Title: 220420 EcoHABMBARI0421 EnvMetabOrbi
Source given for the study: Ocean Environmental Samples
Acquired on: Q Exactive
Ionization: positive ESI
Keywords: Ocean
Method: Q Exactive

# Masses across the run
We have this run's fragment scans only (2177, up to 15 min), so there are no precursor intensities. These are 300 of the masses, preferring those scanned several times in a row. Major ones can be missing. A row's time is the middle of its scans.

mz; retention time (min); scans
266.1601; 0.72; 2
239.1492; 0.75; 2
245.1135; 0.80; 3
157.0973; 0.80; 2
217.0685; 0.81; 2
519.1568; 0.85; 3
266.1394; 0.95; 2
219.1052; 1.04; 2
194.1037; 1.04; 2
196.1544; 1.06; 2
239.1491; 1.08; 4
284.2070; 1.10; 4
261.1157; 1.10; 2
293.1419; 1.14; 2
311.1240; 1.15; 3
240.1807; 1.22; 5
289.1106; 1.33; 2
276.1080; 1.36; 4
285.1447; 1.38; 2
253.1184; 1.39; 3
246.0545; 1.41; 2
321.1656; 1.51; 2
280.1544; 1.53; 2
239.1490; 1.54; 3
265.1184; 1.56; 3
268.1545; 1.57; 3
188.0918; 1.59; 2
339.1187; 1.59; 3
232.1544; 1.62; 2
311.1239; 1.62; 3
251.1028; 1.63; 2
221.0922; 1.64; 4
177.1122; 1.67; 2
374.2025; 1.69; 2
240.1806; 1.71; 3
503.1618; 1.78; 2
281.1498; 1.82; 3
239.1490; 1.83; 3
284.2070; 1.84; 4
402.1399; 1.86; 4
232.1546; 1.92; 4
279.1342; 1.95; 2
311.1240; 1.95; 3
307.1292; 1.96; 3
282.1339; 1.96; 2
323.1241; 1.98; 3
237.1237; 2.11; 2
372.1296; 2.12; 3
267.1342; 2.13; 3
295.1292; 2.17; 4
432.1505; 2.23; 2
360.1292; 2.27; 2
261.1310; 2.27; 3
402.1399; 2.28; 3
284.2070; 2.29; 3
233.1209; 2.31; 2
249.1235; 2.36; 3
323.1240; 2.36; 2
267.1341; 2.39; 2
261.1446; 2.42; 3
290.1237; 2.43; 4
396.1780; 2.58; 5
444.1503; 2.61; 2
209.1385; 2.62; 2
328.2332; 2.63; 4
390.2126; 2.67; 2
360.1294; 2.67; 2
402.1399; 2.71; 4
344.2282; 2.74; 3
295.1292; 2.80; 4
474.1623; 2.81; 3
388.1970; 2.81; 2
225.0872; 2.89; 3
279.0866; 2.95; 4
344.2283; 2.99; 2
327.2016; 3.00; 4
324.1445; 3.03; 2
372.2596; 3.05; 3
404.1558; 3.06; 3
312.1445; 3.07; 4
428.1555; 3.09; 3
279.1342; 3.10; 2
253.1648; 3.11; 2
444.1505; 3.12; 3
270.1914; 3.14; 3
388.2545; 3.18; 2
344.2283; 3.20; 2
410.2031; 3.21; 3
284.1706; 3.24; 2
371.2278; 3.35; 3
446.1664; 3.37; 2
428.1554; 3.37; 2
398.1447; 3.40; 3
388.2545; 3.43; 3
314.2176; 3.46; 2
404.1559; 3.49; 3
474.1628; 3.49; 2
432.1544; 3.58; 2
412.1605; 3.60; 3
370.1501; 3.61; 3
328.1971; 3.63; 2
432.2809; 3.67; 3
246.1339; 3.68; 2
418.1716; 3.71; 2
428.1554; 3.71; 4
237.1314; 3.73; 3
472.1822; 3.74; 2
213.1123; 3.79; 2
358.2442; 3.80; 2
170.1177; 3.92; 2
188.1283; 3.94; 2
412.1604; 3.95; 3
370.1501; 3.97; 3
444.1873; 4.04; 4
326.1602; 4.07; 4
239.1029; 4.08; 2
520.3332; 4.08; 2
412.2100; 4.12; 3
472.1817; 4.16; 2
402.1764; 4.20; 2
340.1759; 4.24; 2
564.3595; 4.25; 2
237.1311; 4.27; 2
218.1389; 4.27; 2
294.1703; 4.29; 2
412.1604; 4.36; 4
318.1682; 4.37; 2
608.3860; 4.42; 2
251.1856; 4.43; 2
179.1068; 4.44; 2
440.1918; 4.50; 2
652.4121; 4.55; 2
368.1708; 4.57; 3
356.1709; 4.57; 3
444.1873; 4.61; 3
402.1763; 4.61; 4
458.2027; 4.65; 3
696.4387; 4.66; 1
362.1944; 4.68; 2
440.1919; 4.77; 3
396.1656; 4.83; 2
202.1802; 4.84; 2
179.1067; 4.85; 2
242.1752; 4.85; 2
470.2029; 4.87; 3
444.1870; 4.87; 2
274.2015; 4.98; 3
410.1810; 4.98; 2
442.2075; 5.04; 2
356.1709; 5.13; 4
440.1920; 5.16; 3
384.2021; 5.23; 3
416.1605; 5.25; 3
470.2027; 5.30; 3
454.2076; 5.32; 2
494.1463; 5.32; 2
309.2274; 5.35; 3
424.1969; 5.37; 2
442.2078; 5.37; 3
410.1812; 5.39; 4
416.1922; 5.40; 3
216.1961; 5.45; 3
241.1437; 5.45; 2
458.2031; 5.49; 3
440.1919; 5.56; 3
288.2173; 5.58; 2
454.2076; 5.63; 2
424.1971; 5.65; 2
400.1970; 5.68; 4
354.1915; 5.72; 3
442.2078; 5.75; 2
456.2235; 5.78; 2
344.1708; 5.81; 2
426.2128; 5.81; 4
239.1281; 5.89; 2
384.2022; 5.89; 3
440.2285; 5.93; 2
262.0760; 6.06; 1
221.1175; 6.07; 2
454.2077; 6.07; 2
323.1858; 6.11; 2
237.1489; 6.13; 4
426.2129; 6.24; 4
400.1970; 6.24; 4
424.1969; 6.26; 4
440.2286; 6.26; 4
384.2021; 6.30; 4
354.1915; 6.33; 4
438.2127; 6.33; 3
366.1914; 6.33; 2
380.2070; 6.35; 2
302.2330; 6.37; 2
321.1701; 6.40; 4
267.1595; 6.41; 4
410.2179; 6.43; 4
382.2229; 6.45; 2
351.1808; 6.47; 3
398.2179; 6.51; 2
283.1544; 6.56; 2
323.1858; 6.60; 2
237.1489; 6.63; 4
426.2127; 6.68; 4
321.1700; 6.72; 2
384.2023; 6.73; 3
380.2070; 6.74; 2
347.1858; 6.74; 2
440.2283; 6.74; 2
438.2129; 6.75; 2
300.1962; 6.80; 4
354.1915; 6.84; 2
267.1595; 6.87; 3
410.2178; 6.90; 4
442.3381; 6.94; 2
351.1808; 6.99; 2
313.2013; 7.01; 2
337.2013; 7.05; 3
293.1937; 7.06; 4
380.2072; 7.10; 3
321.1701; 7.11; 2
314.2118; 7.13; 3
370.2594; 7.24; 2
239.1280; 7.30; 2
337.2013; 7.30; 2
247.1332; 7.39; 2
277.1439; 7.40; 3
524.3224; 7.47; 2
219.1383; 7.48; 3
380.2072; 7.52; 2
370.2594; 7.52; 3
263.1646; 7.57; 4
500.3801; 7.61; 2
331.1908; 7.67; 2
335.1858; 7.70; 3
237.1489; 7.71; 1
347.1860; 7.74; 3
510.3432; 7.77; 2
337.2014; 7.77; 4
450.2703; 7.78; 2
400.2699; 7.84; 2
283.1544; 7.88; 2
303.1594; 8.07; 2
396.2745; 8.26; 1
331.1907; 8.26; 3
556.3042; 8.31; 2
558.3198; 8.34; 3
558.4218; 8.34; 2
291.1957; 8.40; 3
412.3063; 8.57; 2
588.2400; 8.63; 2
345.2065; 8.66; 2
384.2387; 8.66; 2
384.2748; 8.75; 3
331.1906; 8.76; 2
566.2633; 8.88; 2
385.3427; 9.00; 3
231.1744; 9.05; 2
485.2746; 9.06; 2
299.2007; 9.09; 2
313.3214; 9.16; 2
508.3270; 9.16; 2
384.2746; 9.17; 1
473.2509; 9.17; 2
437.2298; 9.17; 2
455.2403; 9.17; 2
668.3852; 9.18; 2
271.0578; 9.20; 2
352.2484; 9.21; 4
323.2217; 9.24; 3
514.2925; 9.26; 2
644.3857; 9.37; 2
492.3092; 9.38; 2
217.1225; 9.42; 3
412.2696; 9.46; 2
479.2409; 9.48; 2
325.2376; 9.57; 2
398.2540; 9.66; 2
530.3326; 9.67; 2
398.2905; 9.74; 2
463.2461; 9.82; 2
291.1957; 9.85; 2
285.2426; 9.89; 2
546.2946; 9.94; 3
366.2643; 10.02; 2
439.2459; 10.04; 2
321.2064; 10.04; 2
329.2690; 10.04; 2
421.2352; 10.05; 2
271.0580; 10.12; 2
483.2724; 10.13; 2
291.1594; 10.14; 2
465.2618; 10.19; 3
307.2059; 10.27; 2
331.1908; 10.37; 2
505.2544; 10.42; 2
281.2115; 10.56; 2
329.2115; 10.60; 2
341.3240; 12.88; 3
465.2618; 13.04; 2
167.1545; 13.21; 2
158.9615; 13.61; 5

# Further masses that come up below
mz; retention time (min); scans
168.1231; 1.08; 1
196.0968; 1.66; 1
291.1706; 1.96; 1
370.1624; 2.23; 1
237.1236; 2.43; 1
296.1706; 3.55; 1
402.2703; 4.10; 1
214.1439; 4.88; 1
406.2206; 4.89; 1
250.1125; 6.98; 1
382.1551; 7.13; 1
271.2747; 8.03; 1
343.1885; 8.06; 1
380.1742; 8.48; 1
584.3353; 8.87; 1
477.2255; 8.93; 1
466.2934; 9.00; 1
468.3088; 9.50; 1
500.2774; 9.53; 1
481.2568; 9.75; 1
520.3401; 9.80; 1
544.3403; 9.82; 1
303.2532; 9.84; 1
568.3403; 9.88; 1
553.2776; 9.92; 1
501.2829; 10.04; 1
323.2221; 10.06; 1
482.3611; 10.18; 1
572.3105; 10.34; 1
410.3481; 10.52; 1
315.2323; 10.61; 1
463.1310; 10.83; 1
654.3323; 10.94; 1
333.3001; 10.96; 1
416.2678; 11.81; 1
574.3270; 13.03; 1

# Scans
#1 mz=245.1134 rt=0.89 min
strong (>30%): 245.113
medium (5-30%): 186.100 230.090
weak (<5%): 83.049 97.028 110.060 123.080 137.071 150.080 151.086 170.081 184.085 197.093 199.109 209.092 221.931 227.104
Likely Palythine, COC1=C(NCC(=O)O)CC(O)(CO)CC1=N (C10H16N2O5, [M+H]+). Estimated probability 0.78. Class: Carboxylic acids and derivatives.
Possible structures for C10H16N2O5 [M+H]+ (probability):
  Palythine, COC1=C(NCC(=O)O)CC(O)(CO)CC1=N 0.78
  something else 0.22
Peak assignments:
  m/z 245.113 C10H17N2O5+ (precursor)
  m/z 230.090 C9H14N2O5+•
  m/z 209.092 C10H13N2O3+ (2 H2O lost)
  m/z 199.109 C9H15N2O3+ (CH2O2 lost)
  m/z 170.081 C8H12NO3+ (*C1=C(OC)C(=N)CC(O)(CO)C1)
  m/z 151.086 C8H11N2O+ (C2H6O4 lost)
  m/z 137.071 C7H9N2O+
  m/z 123.080 C8H11O+
  m/z 110.060 C6H8NO+
  m/z 97.028 C5H5O2+
  m/z 83.049 C5H7O+

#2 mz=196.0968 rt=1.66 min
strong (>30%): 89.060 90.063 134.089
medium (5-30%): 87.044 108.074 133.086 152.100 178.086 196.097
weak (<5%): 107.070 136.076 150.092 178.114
[M+H]+ of C10H13NO3; best candidate, uncertain: Tyrosine methyl ester, COC(=O)C(N)Cc1ccc(O)cc1.

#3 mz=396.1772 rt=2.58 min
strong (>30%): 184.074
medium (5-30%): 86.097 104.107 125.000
A weak lead: LPC 8:2;O, C16H30NO8P, [M+H]+. Estimated probability 0.78.
Peak assignments:
  m/z 184.074 C5H15NO4P+
  m/z 125.000 C2H6O4P+
  m/z 104.107 C5H14NO+
  m/z 86.097 C5H12N+

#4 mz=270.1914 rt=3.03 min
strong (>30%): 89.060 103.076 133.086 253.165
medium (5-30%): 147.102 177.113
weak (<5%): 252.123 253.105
C11H24O6, seen as [M+NH4]+; assigned to 2,5,8,11,14-Pentaoxahexadecan-16-ol, COCCOCCOCCOCCOCCO. Estimated probability 0.95. Class: Organooxygen compounds.
Possible structures for C11H24O6 [M+NH4]+ (probability):
  2,5,8,11,14-Pentaoxahexadecan-16-ol, COCCOCCOCCOCCOCCO 0.95
  something else 0.05
Peak assignments:
  m/z 253.165 C11H25O6+ (NH3 lost)
  m/z 177.113 C8H17O4+
  m/z 147.102 C7H15O3+ (*CCOCCOCCOC)
  m/z 133.086 C6H13O3+
  m/z 103.076 C5H11O2+ (*CCOCCOC)
  m/z 89.060 C4H9O2+

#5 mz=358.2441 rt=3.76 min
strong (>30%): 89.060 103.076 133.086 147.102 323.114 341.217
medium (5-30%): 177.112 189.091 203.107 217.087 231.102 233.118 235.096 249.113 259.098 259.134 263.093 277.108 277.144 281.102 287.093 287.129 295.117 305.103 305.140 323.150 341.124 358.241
Tentatively COCCOCCOCCOCCOCCOCCOCCO or a related isomer (C15H32O8, [M+NH4]+). Estimated probability 0.51. Class: Organooxygen compounds.
Possible structures for C15H32O8 [M+NH4]+ (probability):
  COCCOCCOCCOCCOCCOCCOCCO 0.40
  something else 0.60
Peak assignments:
  m/z 358.241 C15H36NO8+ (precursor)
  m/z 341.217 C15H33O8+ (NH3 lost)
  m/z 189.091 C12H13O2+
  m/z 177.112 C8H17O4+
  m/z 147.102 C7H15O3+
  m/z 133.086 C6H13O3+
  m/z 103.076 C5H11O2+
  m/z 89.060 C4H9O2+

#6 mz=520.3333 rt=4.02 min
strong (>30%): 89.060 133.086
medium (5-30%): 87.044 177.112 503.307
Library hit: undecaethylene glycol; C22H46O12; [M+NH4]+; OCCOCCOCCOCCOCCOCCOCCOCCOCCOCCOCCO. Compound class: Organic oxygen compounds > Organooxygen compounds.
Peak assignments:
  m/z 503.307 C22H47O12+ (NH3 lost)
  m/z 177.112 C8H17O4+ (*CCOCCOCCOCCO)
  m/z 133.086 C6H13O3+ (*CCOCCOCCO)
  m/z 89.060 C4H9O2+ (*CCOCCO)
  m/z 87.044 C4H7O2+

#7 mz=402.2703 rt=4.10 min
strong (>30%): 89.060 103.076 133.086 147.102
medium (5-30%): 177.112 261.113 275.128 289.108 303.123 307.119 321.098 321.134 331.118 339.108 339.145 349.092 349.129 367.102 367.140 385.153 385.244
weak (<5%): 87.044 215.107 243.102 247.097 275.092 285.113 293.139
Tentatively COCCOCCOCCOCCOCCOCCOCCOCCO or a related isomer (C17H36O9, [M+NH4]+). Estimated probability 0.52.
Possible structures for C17H36O9 [M+NH4]+ (probability):
  COCCOCCOCCOCCOCCOCCOCCOCCO 0.35
  something else 0.65
Peak assignments:
  m/z 385.244 C17H37O9+ (NH3 lost)
  m/z 215.107 C14H15O2+
  m/z 177.112 C8H17O4+
  m/z 147.102 C7H15O3+
  m/z 133.086 C6H13O3+
  m/z 103.076 C5H11O2+
  m/z 89.060 C4H9O2+
  m/z 87.044 C4H7O2+

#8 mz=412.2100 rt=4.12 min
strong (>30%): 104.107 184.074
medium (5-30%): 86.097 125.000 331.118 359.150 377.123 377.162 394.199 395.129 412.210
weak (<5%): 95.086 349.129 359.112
A weak lead: LPC 9:1;O, C17H34NO8P, [M+H]+. Estimated probability 0.84.
Peak assignments:
  m/z 412.210 C17H35NO8P+ (precursor)
  m/z 394.199 C17H33NO7P+ (H2O lost)
  m/z 184.074 C5H15NO4P+
  m/z 125.000 C2H6O4P+
  m/z 104.107 C5H14NO+
  m/z 95.086 C7H11+
  m/z 86.097 C5H12N+

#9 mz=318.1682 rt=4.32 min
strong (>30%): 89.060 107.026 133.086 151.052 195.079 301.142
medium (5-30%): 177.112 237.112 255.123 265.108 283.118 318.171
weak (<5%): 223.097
[M+NH4]+ of C12H25ClO6; best candidate, uncertain: OCCOCCOCCOCCOCCOCCCl. Estimated probability 0.56.
Possible structures for C12H25ClO6 [M+NH4]+ (probability):
  OCCOCCOCCOCCOCCOCCCl 0.56
  something else 0.44
Peak assignments:
  m/z 318.171 C12H29ClNO6+ (precursor)
  m/z 301.142 C12H26ClO6+ (NH3 lost)
  m/z 151.052 C6H12ClO2+
  m/z 133.086 C6H13O3+
  m/z 107.026 C4H8ClO+
  m/z 89.060 C4H9O2+

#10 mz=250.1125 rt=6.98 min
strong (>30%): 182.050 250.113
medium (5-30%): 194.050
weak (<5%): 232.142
[M+H]+ of C11H15N5S; best candidate, uncertain: N-(3-methylbut-2-enyl)-2-methylsulfanyl-7H-purin-6-amine, CSc1nc(NCC=C(C)C)c2[nH]cnc2n1. Estimated probability 0.58.
Possible structures for C11H15N5S [M+H]+ (probability):
  N-(3-methylbut-2-enyl)-2-methylsulfanyl-7H-purin-6-amine, CSc1nc(NCC=C(C)C)c2[nH]cnc2n1 0.58
  something else 0.42
Peak assignments:
  m/z 250.113 C11H16N5S+ (precursor)
  m/z 194.050 C7H8N5S+ (C4H8 lost)
  m/z 182.050 C6H8N5S+ (C5H8 lost)

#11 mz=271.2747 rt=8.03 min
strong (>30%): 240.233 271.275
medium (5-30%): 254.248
Tentatively N-[3-(methylamino)propyl]dodecanamide, CCCCCCCCCCCC(=O)NCCCNC or a related isomer (C16H34N2O, [M+H]+). Estimated probability 0.67.
Peak assignments:
  m/z 271.275 C16H35N2O+ (precursor)
  m/z 254.248 C16H32NO+ (NH3 lost)
  m/z 240.233 C15H30NO+ (CH5N lost)

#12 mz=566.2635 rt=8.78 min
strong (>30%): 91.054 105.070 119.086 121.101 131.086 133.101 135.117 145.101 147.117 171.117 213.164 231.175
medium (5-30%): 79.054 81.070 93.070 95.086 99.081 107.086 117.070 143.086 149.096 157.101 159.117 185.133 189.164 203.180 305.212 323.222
A weak lead: SQMG 16:4, C25H40O11S, [M+NH4]+. Estimated probability 0.56.
Peak assignments:
  m/z 323.222 C19H31O4+
  m/z 305.212 C19H29O3+
  m/z 231.175 C16H23O+
  m/z 213.164 C16H21+
  m/z 203.180 C15H23+
  m/z 189.164 C14H21+
  m/z 185.133 C14H17+
  m/z 171.117 C13H15+
  m/z 159.117 C12H15+
  m/z 157.101 C12H13+
  m/z 149.096 C10H13O+
  m/z 147.117 C11H15+
  m/z 145.101 C11H13+
  m/z 143.086 C11H11+
  m/z 135.117 C10H15+
  m/z 133.101 C10H13+
  m/z 131.086 C10H11+
  m/z 121.101 C9H13+
  m/z 119.086 C9H11+
  m/z 117.070 C9H9+
  m/z 107.086 C8H11+
  m/z 105.070 C8H9+
  m/z 99.081 C6H11O+
  m/z 95.086 C7H11+
  m/z 93.070 C7H9+
  m/z 91.054 C7H7+
  m/z 81.070 C6H9+
  m/z 79.054 C6H7+

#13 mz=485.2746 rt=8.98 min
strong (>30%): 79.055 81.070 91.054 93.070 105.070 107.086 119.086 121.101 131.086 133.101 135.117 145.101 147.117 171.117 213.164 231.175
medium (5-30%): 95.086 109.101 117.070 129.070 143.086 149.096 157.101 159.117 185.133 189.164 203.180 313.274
A weak lead: MGMG 16:4, C25H40O9, [M+H]+. Estimated probability 0.60.
Peak assignments:
  m/z 313.274 C19H37O3+
  m/z 231.175 C16H23O+
  m/z 213.164 C16H21+
  m/z 203.180 C15H23+
  m/z 189.164 C14H21+
  m/z 185.133 C14H17+
  m/z 171.117 C13H15+
  m/z 159.117 C12H15+
  m/z 157.101 C12H13+
  m/z 149.096 C10H13O+
  m/z 147.117 C11H15+
  m/z 145.101 C11H13+
  m/z 143.086 C11H11+
  m/z 135.117 C10H15+
  m/z 133.101 C10H13+
  m/z 131.086 C10H11+
  m/z 129.070 C10H9+
  m/z 121.101 C9H13+
  m/z 119.086 C9H11+
  m/z 117.070 C9H9+
  m/z 109.101 C8H13+
  m/z 107.086 C8H11+
  m/z 105.070 C8H9+
  m/z 95.086 C7H11+
  m/z 93.070 C7H9+
  m/z 91.054 C7H7+
  m/z 81.070 C6H9+
  m/z 79.055 C6H7+

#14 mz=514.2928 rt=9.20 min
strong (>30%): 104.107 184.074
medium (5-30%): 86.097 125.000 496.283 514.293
LPC 18:5, C26H44NO7P, [M+H]+; lysophosphatidylcholine by its class-specific fragments.
Peak assignments:
  m/z 514.293 C26H45NO7P+ (precursor)
  m/z 496.283 C26H43NO6P+ (H2O lost)
  m/z 184.074 C5H15NO4P+
  m/z 125.000 C2H6O4P+
  m/z 104.107 C5H14NO+
  m/z 86.097 C5H12N+

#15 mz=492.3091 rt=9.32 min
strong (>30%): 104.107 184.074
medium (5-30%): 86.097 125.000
Lipid: LPC 16:2 (C24H46NO7P, [M+H]+).
Peak assignments:
  m/z 184.074 C5H15NO4P+
  m/z 125.000 C2H6O4P+
  m/z 104.107 C5H14NO+
  m/z 86.097 C5H12N+

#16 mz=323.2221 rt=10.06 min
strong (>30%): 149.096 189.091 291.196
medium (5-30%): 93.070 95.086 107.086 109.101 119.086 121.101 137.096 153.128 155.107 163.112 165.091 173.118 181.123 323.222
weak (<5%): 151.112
A weak lead: FA 18:4;O2 methyl ester, C19H30O4, [M+H]+. Estimated probability 0.55.
Peak assignments:
  m/z 323.222 C19H31O4+ (precursor)
  m/z 291.196 C18H27O3+ (CH4O lost)
  m/z 181.123 C11H17O2+
  m/z 173.118 C9H17O3+
  m/z 165.091 C10H13O2+
  m/z 163.112 C11H15O+
  m/z 155.107 C9H15O2+
  m/z 153.128 C10H17O+
  m/z 151.112 C10H15O+
  m/z 149.096 C10H13O+
  m/z 137.096 C9H13O+
  m/z 121.101 C9H13+
  m/z 119.086 C9H11+
  m/z 109.101 C8H13+
  m/z 107.086 C8H11+
  m/z 95.086 C7H11+
  m/z 93.070 C7H9+

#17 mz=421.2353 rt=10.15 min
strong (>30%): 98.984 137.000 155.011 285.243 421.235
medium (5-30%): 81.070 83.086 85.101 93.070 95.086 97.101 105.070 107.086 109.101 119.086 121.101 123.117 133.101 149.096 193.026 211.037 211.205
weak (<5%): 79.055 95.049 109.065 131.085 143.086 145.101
A weak lead: LPG 14:0, C20H41O9P, [M+H-2H2O]+. Estimated probability 0.51.
Peak assignments:
  m/z 421.235 C20H38O7P+ (precursor)
  m/z 285.243 C17H33O3+
  m/z 211.205 C14H27O+
  m/z 211.037 C6H12O6P+
  m/z 193.026 C6H10O5P+
  m/z 155.011 C3H8O5P+
  m/z 149.096 C10H13O+
  m/z 145.101 C11H13+
  m/z 143.086 C11H11+
  m/z 137.000 C3H6O4P+
  m/z 133.101 C10H13+
  m/z 131.085 C10H11+
  m/z 123.117 C9H15+
  m/z 121.101 C9H13+
  m/z 119.086 C9H11+
  m/z 109.101 C8H13+
  m/z 109.065 C7H9O+
  m/z 107.086 C8H11+
  m/z 105.070 C8H9+
  m/z 98.984 H4O4P+
  m/z 97.101 C7H13+
  m/z 95.086 C7H11+
  m/z 95.049 C6H7O+
  m/z 93.070 C7H9+
  m/z 85.101 C6H13+
  m/z 83.086 C6H11+
  m/z 81.070 C6H9+
  m/z 79.055 C6H7+

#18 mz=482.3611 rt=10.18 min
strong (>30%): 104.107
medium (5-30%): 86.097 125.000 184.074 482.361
Likely the lipid LPC O-16:0 (C24H52NO6P, [M+H]+). Estimated probability 0.84.
Peak assignments:
  m/z 482.361 C24H53NO6P+ (precursor)
  m/z 184.074 C5H15NO4P+
  m/z 125.000 C2H6O4P+
  m/z 104.107 C5H14NO+
  m/z 86.097 C5H12N+

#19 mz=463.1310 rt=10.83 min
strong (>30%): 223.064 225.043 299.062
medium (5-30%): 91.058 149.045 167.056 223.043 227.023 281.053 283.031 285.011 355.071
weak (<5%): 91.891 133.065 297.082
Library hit: CC1CN(c2ccc(OC(F)(F)F)cc2)CC(C)N1S(=O)(=O)c1cccc2c1CC(C(=O)O)C2; C23H25F3N2O5S; [M+H-2H2O]+. Regioisomers cannot be ruled out by MS2.
Peak assignments:
  m/z 355.071 C19H13F2N2OS+
  m/z 299.062 C16H9F2N2O2+
  m/z 297.082 C20H10FN2+
  m/z 91.058 C4H11S+

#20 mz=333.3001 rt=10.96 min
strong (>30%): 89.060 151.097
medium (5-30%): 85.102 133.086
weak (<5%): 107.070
Tentatively 2-[2-(2-tridecoxyethoxy)ethoxy]ethanol, CCCCCCCCCCCCCOCCOCCOCCO or a related isomer (C19H40O4, [M+H]+). Estimated probability 0.60. Class: Organooxygen compounds.
Peak assignments:
  m/z 151.097 C6H15O4+
  m/z 107.070 C4H11O3+
  m/z 85.102 C6H13+

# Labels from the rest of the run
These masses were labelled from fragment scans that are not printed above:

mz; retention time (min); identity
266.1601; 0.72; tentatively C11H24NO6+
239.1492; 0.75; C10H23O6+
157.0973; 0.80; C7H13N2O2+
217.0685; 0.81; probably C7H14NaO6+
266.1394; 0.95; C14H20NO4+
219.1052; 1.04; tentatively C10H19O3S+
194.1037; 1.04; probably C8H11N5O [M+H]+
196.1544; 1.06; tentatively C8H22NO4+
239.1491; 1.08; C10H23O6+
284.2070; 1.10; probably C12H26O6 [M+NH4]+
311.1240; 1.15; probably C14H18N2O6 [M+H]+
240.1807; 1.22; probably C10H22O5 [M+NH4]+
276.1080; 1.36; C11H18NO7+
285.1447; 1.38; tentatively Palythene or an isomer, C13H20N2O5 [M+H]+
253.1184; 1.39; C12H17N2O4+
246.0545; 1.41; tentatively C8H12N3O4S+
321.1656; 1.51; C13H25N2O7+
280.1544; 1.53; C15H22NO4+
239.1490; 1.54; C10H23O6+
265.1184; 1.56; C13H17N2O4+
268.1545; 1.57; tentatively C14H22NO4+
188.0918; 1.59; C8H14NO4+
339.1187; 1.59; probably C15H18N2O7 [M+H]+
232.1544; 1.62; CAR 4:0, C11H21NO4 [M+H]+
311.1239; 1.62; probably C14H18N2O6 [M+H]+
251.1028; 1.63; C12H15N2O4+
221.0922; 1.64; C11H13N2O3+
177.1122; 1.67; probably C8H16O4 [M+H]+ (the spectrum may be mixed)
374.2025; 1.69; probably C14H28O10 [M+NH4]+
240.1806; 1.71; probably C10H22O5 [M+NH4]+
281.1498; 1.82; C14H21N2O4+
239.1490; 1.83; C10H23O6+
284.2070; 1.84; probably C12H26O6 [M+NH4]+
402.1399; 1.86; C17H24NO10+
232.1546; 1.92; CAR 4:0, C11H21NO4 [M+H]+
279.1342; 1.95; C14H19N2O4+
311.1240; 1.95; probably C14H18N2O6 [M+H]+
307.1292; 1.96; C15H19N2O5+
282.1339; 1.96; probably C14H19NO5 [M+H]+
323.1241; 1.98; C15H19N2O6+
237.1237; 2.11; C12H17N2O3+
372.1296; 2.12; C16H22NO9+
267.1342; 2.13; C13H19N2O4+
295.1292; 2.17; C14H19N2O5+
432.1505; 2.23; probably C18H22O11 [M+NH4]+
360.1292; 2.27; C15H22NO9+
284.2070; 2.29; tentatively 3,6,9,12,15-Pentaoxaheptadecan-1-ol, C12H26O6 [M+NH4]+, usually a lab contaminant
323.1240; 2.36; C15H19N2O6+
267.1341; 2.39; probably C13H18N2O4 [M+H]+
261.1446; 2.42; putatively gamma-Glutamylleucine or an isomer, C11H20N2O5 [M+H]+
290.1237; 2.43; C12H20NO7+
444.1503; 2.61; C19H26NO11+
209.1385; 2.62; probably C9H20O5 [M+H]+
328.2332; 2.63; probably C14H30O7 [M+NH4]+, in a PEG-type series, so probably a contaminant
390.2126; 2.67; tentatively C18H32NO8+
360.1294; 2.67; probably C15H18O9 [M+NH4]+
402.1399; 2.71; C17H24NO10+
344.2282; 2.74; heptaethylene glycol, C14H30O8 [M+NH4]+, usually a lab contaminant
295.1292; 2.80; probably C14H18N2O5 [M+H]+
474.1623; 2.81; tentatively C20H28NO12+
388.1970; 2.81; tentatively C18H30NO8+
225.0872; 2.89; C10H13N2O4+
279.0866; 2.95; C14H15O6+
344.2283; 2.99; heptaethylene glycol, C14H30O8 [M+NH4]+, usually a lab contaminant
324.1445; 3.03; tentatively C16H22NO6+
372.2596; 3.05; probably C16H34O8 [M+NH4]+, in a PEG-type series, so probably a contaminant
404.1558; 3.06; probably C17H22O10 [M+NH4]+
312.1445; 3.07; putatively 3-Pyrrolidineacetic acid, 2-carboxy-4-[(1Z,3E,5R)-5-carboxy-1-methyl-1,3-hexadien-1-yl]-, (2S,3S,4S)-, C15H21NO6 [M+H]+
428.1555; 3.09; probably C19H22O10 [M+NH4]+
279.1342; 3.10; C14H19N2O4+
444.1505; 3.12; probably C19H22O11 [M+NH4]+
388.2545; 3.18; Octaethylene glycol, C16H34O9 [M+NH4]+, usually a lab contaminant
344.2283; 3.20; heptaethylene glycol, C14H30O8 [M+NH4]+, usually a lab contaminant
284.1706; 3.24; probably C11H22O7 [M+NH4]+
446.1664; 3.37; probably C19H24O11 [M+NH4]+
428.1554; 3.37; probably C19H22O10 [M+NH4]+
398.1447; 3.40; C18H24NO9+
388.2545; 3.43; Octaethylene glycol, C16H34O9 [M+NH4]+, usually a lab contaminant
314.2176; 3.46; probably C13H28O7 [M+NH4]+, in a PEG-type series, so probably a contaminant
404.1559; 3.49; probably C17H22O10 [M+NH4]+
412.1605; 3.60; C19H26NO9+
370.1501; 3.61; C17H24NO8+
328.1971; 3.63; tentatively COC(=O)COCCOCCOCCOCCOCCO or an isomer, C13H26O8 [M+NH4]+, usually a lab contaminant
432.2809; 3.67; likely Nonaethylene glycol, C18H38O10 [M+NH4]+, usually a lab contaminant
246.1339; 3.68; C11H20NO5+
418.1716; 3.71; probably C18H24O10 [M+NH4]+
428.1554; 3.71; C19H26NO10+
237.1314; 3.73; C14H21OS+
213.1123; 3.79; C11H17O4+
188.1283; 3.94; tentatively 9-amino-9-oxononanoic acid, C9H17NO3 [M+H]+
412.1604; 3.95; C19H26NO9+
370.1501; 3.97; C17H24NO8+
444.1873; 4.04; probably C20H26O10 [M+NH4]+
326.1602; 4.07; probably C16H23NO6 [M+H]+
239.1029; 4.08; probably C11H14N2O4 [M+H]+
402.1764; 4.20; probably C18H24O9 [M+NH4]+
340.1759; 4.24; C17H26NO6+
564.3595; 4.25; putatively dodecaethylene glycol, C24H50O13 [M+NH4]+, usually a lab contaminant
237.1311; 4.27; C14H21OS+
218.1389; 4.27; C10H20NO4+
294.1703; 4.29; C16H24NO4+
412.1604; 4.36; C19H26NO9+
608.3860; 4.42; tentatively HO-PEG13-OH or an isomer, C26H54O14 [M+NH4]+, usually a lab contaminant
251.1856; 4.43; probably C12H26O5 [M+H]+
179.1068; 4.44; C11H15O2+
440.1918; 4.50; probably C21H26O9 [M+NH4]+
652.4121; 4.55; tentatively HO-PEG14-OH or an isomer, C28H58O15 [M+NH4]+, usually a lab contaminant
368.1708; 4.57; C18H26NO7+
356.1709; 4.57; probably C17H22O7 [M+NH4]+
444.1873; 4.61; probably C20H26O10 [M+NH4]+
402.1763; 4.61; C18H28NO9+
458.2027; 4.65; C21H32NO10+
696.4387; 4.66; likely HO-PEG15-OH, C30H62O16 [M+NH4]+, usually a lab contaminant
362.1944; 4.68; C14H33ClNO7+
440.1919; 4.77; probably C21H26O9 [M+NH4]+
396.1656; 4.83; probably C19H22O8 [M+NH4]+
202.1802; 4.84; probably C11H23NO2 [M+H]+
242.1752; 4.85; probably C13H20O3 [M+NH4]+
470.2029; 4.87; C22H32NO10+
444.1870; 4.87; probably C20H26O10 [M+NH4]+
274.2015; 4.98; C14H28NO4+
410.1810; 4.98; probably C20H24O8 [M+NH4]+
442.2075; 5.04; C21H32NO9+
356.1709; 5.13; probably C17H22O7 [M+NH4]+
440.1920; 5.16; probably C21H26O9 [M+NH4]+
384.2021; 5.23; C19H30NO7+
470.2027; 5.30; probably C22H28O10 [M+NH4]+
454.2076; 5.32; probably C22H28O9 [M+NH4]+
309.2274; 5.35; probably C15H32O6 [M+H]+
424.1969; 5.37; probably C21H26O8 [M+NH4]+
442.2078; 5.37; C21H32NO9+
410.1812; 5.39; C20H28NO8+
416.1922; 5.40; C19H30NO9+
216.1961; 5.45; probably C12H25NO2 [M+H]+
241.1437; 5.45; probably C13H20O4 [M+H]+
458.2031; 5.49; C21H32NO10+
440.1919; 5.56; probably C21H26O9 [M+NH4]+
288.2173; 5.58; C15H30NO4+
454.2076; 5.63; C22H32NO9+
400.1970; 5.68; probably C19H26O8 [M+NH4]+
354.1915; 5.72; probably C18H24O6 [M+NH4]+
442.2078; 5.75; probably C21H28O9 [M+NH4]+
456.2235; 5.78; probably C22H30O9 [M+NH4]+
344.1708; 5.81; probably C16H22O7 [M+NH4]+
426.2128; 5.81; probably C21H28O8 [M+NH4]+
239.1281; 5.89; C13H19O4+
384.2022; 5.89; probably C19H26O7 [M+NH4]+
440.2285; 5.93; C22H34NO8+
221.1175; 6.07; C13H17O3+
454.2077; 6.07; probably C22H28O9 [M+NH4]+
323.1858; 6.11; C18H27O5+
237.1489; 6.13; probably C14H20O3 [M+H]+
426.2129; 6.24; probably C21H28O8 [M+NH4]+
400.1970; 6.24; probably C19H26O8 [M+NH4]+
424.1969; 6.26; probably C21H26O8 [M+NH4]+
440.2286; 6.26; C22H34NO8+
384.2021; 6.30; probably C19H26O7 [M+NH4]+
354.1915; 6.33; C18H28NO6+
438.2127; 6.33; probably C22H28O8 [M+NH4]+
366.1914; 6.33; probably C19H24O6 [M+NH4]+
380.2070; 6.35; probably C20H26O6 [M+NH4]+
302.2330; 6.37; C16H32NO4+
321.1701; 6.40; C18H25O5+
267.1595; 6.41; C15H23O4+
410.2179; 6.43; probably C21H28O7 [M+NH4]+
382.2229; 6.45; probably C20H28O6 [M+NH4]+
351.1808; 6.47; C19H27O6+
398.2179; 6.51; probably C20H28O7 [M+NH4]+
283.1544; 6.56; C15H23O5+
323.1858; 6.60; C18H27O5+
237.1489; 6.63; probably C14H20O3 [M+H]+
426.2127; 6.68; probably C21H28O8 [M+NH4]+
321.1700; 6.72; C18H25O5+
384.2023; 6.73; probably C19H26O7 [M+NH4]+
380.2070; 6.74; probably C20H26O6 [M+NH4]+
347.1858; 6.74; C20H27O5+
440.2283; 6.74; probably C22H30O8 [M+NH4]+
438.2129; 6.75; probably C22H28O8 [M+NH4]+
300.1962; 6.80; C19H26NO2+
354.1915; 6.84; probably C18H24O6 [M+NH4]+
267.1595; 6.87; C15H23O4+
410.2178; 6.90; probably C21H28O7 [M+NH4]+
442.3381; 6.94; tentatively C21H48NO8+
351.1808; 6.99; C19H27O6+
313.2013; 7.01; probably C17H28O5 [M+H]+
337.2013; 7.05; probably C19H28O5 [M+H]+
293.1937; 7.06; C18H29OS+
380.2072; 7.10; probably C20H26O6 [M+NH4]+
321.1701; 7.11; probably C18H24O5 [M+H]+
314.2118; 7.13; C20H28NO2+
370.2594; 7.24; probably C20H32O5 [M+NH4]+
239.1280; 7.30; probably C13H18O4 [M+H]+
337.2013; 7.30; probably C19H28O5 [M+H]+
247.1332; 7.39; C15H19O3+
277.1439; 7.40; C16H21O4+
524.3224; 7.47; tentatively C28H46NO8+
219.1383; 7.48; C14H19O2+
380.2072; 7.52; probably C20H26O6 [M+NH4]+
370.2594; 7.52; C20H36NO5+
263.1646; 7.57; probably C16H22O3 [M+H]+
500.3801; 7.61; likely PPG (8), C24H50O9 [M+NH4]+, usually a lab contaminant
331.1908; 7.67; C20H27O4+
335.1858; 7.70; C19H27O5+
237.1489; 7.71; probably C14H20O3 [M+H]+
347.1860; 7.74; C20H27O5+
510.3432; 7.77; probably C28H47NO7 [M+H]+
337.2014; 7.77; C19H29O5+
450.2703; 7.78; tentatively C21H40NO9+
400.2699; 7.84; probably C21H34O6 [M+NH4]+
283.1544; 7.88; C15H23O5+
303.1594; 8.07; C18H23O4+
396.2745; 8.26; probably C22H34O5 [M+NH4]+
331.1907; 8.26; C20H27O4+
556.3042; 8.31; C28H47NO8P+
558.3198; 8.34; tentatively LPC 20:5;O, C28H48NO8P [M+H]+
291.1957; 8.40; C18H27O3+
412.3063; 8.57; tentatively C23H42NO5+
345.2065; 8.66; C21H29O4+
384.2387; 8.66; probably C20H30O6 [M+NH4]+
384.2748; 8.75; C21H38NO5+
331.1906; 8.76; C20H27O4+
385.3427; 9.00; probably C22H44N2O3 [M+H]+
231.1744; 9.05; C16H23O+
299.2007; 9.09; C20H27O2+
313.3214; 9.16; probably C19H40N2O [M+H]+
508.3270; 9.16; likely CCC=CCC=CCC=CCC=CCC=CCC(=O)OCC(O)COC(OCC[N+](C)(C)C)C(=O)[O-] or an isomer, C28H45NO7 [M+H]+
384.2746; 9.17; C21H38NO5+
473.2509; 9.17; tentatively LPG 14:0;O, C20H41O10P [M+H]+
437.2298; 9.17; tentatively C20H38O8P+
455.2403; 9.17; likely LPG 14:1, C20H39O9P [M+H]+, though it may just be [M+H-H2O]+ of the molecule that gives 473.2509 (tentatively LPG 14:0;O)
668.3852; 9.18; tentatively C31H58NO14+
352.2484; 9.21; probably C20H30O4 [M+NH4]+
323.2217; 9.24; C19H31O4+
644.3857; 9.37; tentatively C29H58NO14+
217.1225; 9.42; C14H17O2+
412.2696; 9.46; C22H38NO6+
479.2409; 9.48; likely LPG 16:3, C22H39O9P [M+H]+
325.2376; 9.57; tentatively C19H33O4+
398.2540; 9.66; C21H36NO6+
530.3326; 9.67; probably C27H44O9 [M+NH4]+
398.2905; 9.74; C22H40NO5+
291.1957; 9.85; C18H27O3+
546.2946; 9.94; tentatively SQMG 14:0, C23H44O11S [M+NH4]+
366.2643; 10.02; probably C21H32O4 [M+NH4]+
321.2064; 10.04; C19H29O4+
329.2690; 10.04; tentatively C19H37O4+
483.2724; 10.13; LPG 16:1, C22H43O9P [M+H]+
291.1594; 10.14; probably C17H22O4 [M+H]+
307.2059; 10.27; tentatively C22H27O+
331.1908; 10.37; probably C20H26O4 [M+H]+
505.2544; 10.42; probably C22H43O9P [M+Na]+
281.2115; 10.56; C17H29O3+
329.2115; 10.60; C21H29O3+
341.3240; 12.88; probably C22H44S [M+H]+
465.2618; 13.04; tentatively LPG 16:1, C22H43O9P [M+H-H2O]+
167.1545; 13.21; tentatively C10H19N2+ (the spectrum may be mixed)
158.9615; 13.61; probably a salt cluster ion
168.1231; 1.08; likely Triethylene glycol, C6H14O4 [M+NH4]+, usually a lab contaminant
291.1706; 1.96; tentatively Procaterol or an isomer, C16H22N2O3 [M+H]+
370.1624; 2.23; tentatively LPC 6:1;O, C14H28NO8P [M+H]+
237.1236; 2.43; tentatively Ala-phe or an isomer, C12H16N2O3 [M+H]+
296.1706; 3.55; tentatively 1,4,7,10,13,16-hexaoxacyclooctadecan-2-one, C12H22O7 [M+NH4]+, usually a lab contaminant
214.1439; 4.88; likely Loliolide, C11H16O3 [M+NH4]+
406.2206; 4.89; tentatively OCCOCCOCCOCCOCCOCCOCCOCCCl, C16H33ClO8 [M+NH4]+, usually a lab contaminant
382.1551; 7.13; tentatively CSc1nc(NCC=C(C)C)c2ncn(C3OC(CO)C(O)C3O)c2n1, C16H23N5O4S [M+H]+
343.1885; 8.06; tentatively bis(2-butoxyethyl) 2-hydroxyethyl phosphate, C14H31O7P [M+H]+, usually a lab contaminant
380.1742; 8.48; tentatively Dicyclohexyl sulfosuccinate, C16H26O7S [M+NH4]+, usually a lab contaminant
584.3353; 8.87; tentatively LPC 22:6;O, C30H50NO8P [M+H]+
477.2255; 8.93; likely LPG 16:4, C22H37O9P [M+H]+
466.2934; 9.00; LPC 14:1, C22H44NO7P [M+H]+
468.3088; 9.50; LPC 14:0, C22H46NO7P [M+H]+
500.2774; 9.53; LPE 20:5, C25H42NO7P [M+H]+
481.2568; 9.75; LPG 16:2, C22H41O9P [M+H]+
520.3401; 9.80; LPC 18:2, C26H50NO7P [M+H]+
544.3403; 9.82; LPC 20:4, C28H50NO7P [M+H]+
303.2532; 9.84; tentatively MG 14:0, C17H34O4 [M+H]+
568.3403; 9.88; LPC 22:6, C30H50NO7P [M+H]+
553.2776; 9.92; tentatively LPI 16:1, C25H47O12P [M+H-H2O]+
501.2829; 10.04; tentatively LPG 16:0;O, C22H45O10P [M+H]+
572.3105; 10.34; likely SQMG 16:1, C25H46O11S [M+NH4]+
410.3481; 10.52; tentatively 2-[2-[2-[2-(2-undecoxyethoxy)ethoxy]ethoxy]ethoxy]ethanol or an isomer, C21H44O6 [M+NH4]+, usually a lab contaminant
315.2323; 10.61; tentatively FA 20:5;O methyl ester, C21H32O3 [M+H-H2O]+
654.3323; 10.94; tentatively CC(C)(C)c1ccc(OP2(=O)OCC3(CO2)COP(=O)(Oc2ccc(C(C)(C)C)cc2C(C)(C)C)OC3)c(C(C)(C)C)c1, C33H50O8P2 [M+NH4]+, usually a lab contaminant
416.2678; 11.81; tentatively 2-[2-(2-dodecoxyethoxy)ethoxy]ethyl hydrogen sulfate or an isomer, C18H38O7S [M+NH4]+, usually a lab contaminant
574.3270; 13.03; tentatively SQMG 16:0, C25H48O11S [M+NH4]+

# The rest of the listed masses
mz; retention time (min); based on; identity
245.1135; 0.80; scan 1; likely Palythine, C10H16N2O5 [M+H]+
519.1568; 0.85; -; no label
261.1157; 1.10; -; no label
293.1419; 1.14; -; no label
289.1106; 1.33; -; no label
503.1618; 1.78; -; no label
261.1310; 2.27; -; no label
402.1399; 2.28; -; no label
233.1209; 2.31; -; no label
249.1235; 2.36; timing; probably [M+H-H2O]+ of the molecule that gives 267.1341 (C13H18N2O4)
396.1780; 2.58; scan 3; tentatively LPC 8:2;O, C16H30NO8P [M+H]+
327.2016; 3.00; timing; probably [M+H]+ of the molecule that gives 344.2283 (heptaethylene glycol), usually a lab contaminant
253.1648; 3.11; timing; probably [M+H]+ of the molecule that gives 270.1914 (2,5,8,11,14-Pentaoxahexadecan-16-ol), usually a lab contaminant
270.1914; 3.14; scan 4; 2,5,8,11,14-Pentaoxahexadecan-16-ol, C11H24O6 [M+NH4]+, usually a lab contaminant
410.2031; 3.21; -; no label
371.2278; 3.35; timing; probably [M+H]+ of the molecule that gives 388.2545 (Octaethylene glycol), usually a lab contaminant
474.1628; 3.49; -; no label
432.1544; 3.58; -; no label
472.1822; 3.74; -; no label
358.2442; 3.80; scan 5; tentatively COCCOCCOCCOCCOCCOCCOCCO or an isomer, C15H32O8 [M+NH4]+, usually a lab contaminant
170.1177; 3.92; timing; probably [M+H-H2O]+ of the molecule that gives 188.1283 (tentatively 9-amino-9-oxononanoic acid)
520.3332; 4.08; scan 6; putatively undecaethylene glycol, C22H46O12 [M+NH4]+, usually a lab contaminant
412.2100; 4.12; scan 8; tentatively LPC 9:1;O, C17H34NO8P [M+H]+
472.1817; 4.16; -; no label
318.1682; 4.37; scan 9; tentatively OCCOCCOCCOCCOCCOCCCl, C12H25ClO6 [M+NH4]+, usually a lab contaminant
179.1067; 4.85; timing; probably [M+H-H2O]+ of the molecule that gives 214.1439 (likely Loliolide)
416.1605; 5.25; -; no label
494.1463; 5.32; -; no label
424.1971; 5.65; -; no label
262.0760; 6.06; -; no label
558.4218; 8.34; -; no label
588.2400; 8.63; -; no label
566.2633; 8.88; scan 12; tentatively SQMG 16:4, C25H40O11S [M+NH4]+
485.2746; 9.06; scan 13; tentatively MGMG 16:4, C25H40O9 [M+H]+
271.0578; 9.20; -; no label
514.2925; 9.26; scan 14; LPC 18:5, C26H44NO7P [M+H]+
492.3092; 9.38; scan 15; LPC 16:2, C24H46NO7P [M+H]+
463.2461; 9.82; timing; probably [M+H-H2O]+ of the molecule that gives 481.2568 (LPG 16:2)
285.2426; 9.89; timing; probably [M+H-H2O]+ of the molecule that gives 303.2532 (tentatively MG 14:0)
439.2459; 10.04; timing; probably [M+H-H2O]+ of the molecule that gives 421.2352 (tentatively LPG 14:0)
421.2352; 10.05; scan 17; tentatively LPG 14:0, C20H41O9P [M+H-2H2O]+
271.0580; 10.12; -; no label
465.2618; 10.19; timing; probably [M+H-H2O]+ of the molecule that gives 483.2724 (LPG 16:1)
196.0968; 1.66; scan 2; tentatively Tyrosine methyl ester, C10H13NO3 [M+H]+
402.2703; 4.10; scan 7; tentatively COCCOCCOCCOCCOCCOCCOCCOCCO or an isomer, C17H36O9 [M+NH4]+, usually a lab contaminant
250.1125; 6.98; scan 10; tentatively N-(3-methylbut-2-enyl)-2-methylsulfanyl-7H-purin-6-amine, C11H15N5S [M+H]+
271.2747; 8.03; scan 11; tentatively N-[3-(methylamino)propyl]dodecanamide or an isomer, C16H34N2O [M+H]+, usually a lab contaminant
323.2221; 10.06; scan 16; tentatively FA 18:4;O2 methyl ester, C19H30O4 [M+H]+
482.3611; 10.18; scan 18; likely LPC O-16:0, C24H52NO6P [M+H]+
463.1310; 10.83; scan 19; putatively CC1CN(c2ccc(OC(F)(F)F)cc2)CC(C)N1S(=O)(=O)c1cccc2c1CC(C(=O)O)C2, C23H25F3N2O5S [M+H-2H2O]+
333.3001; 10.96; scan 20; tentatively 2-[2-(2-tridecoxyethoxy)ethoxy]ethanol or an isomer, C19H40O4 [M+H]+, usually a lab contaminant

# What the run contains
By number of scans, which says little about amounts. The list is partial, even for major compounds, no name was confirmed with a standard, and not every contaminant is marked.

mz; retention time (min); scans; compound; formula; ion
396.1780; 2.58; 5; tentatively LPC 8:2;O; C16H30NO8P; [M+H]+
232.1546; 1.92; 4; CAR 4:0; C11H21NO4; [M+H]+
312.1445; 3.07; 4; putatively 3-Pyrrolidineacetic acid, 2-carboxy-4-[(1Z,3E,5R)-5-carboxy-1-methyl-1,3-hexadien-1-yl]-, (2S,3S,4S)-; C15H21NO6; [M+H]+
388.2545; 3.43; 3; Octaethylene glycol, usually a lab contaminant; C16H34O9; [M+NH4]+
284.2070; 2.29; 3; tentatively 3,6,9,12,15-Pentaoxaheptadecan-1-ol, usually a lab contaminant; C12H26O6; [M+NH4]+
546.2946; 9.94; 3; tentatively SQMG 14:0; C23H44O11S; [M+NH4]+
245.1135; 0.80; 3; likely Palythine; C10H16N2O5; [M+H]+
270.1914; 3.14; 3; 2,5,8,11,14-Pentaoxahexadecan-16-ol, usually a lab contaminant; C11H24O6; [M+NH4]+
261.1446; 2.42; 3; putatively gamma-Glutamylleucine or an isomer; C11H20N2O5; [M+H]+
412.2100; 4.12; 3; tentatively LPC 9:1;O; C17H34NO8P; [M+H]+
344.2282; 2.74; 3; heptaethylene glycol, usually a lab contaminant; C14H30O8; [M+NH4]+
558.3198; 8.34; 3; tentatively LPC 20:5;O; C28H48NO8P; [M+H]+
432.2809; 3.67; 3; likely Nonaethylene glycol, usually a lab contaminant; C18H38O10; [M+NH4]+
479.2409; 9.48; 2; likely LPG 16:3; C22H39O9P; [M+H]+
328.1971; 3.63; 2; tentatively COC(=O)COCCOCCOCCOCCOCCO or an isomer, usually a lab contaminant; C13H26O8; [M+NH4]+
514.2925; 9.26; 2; LPC 18:5; C26H44NO7P; [M+H]+
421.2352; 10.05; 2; tentatively LPG 14:0; C20H41O9P; [M+H-2H2O]+
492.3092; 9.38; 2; LPC 16:2; C24H46NO7P; [M+H]+
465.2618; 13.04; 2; tentatively LPG 16:1; C22H43O9P; [M+H-H2O]+
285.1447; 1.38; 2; tentatively Palythene or an isomer; C13H20N2O5; [M+H]+
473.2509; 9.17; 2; tentatively LPG 14:0;O; C20H41O10P; [M+H]+
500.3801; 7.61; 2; likely PPG (8), usually a lab contaminant; C24H50O9; [M+NH4]+
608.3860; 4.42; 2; tentatively HO-PEG13-OH or an isomer, usually a lab contaminant; C26H54O14; [M+NH4]+
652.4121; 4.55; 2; tentatively HO-PEG14-OH or an isomer, usually a lab contaminant; C28H58O15; [M+NH4]+
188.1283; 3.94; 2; tentatively 9-amino-9-oxononanoic acid; C9H17NO3; [M+H]+
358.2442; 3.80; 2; tentatively COCCOCCOCCOCCOCCOCCOCCO or an isomer, usually a lab contaminant; C15H32O8; [M+NH4]+
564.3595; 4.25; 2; putatively dodecaethylene glycol, usually a lab contaminant; C24H50O13; [M+NH4]+
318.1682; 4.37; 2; tentatively OCCOCCOCCOCCOCCOCCCl, usually a lab contaminant; C12H25ClO6; [M+NH4]+
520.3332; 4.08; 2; putatively undecaethylene glycol, usually a lab contaminant; C22H46O12; [M+NH4]+
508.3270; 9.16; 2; likely CCC=CCC=CCC=CCC=CCC=CCC(=O)OCC(O)COC(OCC[N+](C)(C)C)C(=O)[O-] or an isomer; C28H45NO7; [M+H]+
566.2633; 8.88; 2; tentatively SQMG 16:4; C25H40O11S; [M+NH4]+
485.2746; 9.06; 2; tentatively MGMG 16:4; C25H40O9; [M+H]+
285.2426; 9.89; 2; tentatively MG 14:0; C17H34O4; probably [M+H-H2O]+
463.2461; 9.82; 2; LPG 16:2; C22H41O9P; probably [M+H-H2O]+
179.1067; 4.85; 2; likely Loliolide; C11H16O3; probably [M+H-H2O]+
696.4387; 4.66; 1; likely HO-PEG15-OH, usually a lab contaminant; C30H62O16; [M+NH4]+
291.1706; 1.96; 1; tentatively Procaterol or an isomer; C16H22N2O3; [M+H]+
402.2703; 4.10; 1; tentatively COCCOCCOCCOCCOCCOCCOCCOCCO or an isomer, usually a lab contaminant; C17H36O9; [M+NH4]+
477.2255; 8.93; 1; likely LPG 16:4; C22H37O9P; [M+H]+
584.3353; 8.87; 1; tentatively LPC 22:6;O; C30H50NO8P; [M+H]+
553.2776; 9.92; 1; tentatively LPI 16:1; C25H47O12P; [M+H-H2O]+
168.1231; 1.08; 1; likely Triethylene glycol, usually a lab contaminant; C6H14O4; [M+NH4]+
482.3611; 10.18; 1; likely LPC O-16:0; C24H52NO6P; [M+H]+
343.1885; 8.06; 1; tentatively bis(2-butoxyethyl) 2-hydroxyethyl phosphate, usually a lab contaminant; C14H31O7P; [M+H]+
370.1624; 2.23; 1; tentatively LPC 6:1;O; C14H28NO8P; [M+H]+
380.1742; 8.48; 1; tentatively Dicyclohexyl sulfosuccinate, usually a lab contaminant; C16H26O7S; [M+NH4]+
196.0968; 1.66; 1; tentatively Tyrosine methyl ester; C10H13NO3; [M+H]+
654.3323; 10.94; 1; tentatively CC(C)(C)c1ccc(OP2(=O)OCC3(CO2)COP(=O)(Oc2ccc(C(C)(C)C)cc2C(C)(C)C)OC3)c(C(C)(C)C)c1, usually a lab contaminant; C33H50O8P2; [M+NH4]+
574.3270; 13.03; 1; tentatively SQMG 16:0; C25H48O11S; [M+NH4]+
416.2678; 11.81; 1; tentatively 2-[2-(2-dodecoxyethoxy)ethoxy]ethyl hydrogen sulfate or an isomer, usually a lab contaminant; C18H38O7S; [M+NH4]+
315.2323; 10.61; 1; tentatively FA 20:5;O methyl ester; C21H32O3; [M+H-H2O]+
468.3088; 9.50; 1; LPC 14:0; C22H46NO7P; [M+H]+
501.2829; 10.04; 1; tentatively LPG 16:0;O; C22H45O10P; [M+H]+
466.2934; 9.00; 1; LPC 14:1; C22H44NO7P; [M+H]+
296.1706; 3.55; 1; tentatively 1,4,7,10,13,16-hexaoxacyclooctadecan-2-one, usually a lab contaminant; C12H22O7; [M+NH4]+
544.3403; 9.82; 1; LPC 20:4; C28H50NO7P; [M+H]+
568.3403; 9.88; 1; LPC 22:6; C30H50NO7P; [M+H]+
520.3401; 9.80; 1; LPC 18:2; C26H50NO7P; [M+H]+
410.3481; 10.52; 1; tentatively 2-[2-[2-[2-(2-undecoxyethoxy)ethoxy]ethoxy]ethoxy]ethanol or an isomer, usually a lab contaminant; C21H44O6; [M+NH4]+
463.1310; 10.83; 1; putatively CC1CN(c2ccc(OC(F)(F)F)cc2)CC(C)N1S(=O)(=O)c1cccc2c1CC(C(=O)O)C2; C23H25F3N2O5S; [M+H-2H2O]+
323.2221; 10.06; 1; tentatively FA 18:4;O2 methyl ester; C19H30O4; [M+H]+
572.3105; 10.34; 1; likely SQMG 16:1; C25H46O11S; [M+NH4]+
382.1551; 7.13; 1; tentatively CSc1nc(NCC=C(C)C)c2ncn(C3OC(CO)C(O)C3O)c2n1; C16H23N5O4S; [M+H]+
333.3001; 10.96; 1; tentatively 2-[2-(2-tridecoxyethoxy)ethoxy]ethanol or an isomer, usually a lab contaminant; C19H40O4; [M+H]+
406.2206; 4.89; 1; tentatively OCCOCCOCCOCCOCCOCCOCCOCCCl, usually a lab contaminant; C16H33ClO8; [M+NH4]+
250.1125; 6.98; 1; tentatively N-(3-methylbut-2-enyl)-2-methylsulfanyl-7H-purin-6-amine; C11H15N5S; [M+H]+
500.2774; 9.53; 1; LPE 20:5; C25H42NO7P; [M+H]+
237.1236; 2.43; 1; tentatively Ala-phe or an isomer; C12H16N2O3; [M+H]+
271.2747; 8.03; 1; tentatively N-[3-(methylamino)propyl]dodecanamide or an isomer, usually a lab contaminant; C16H34N2O; [M+H]+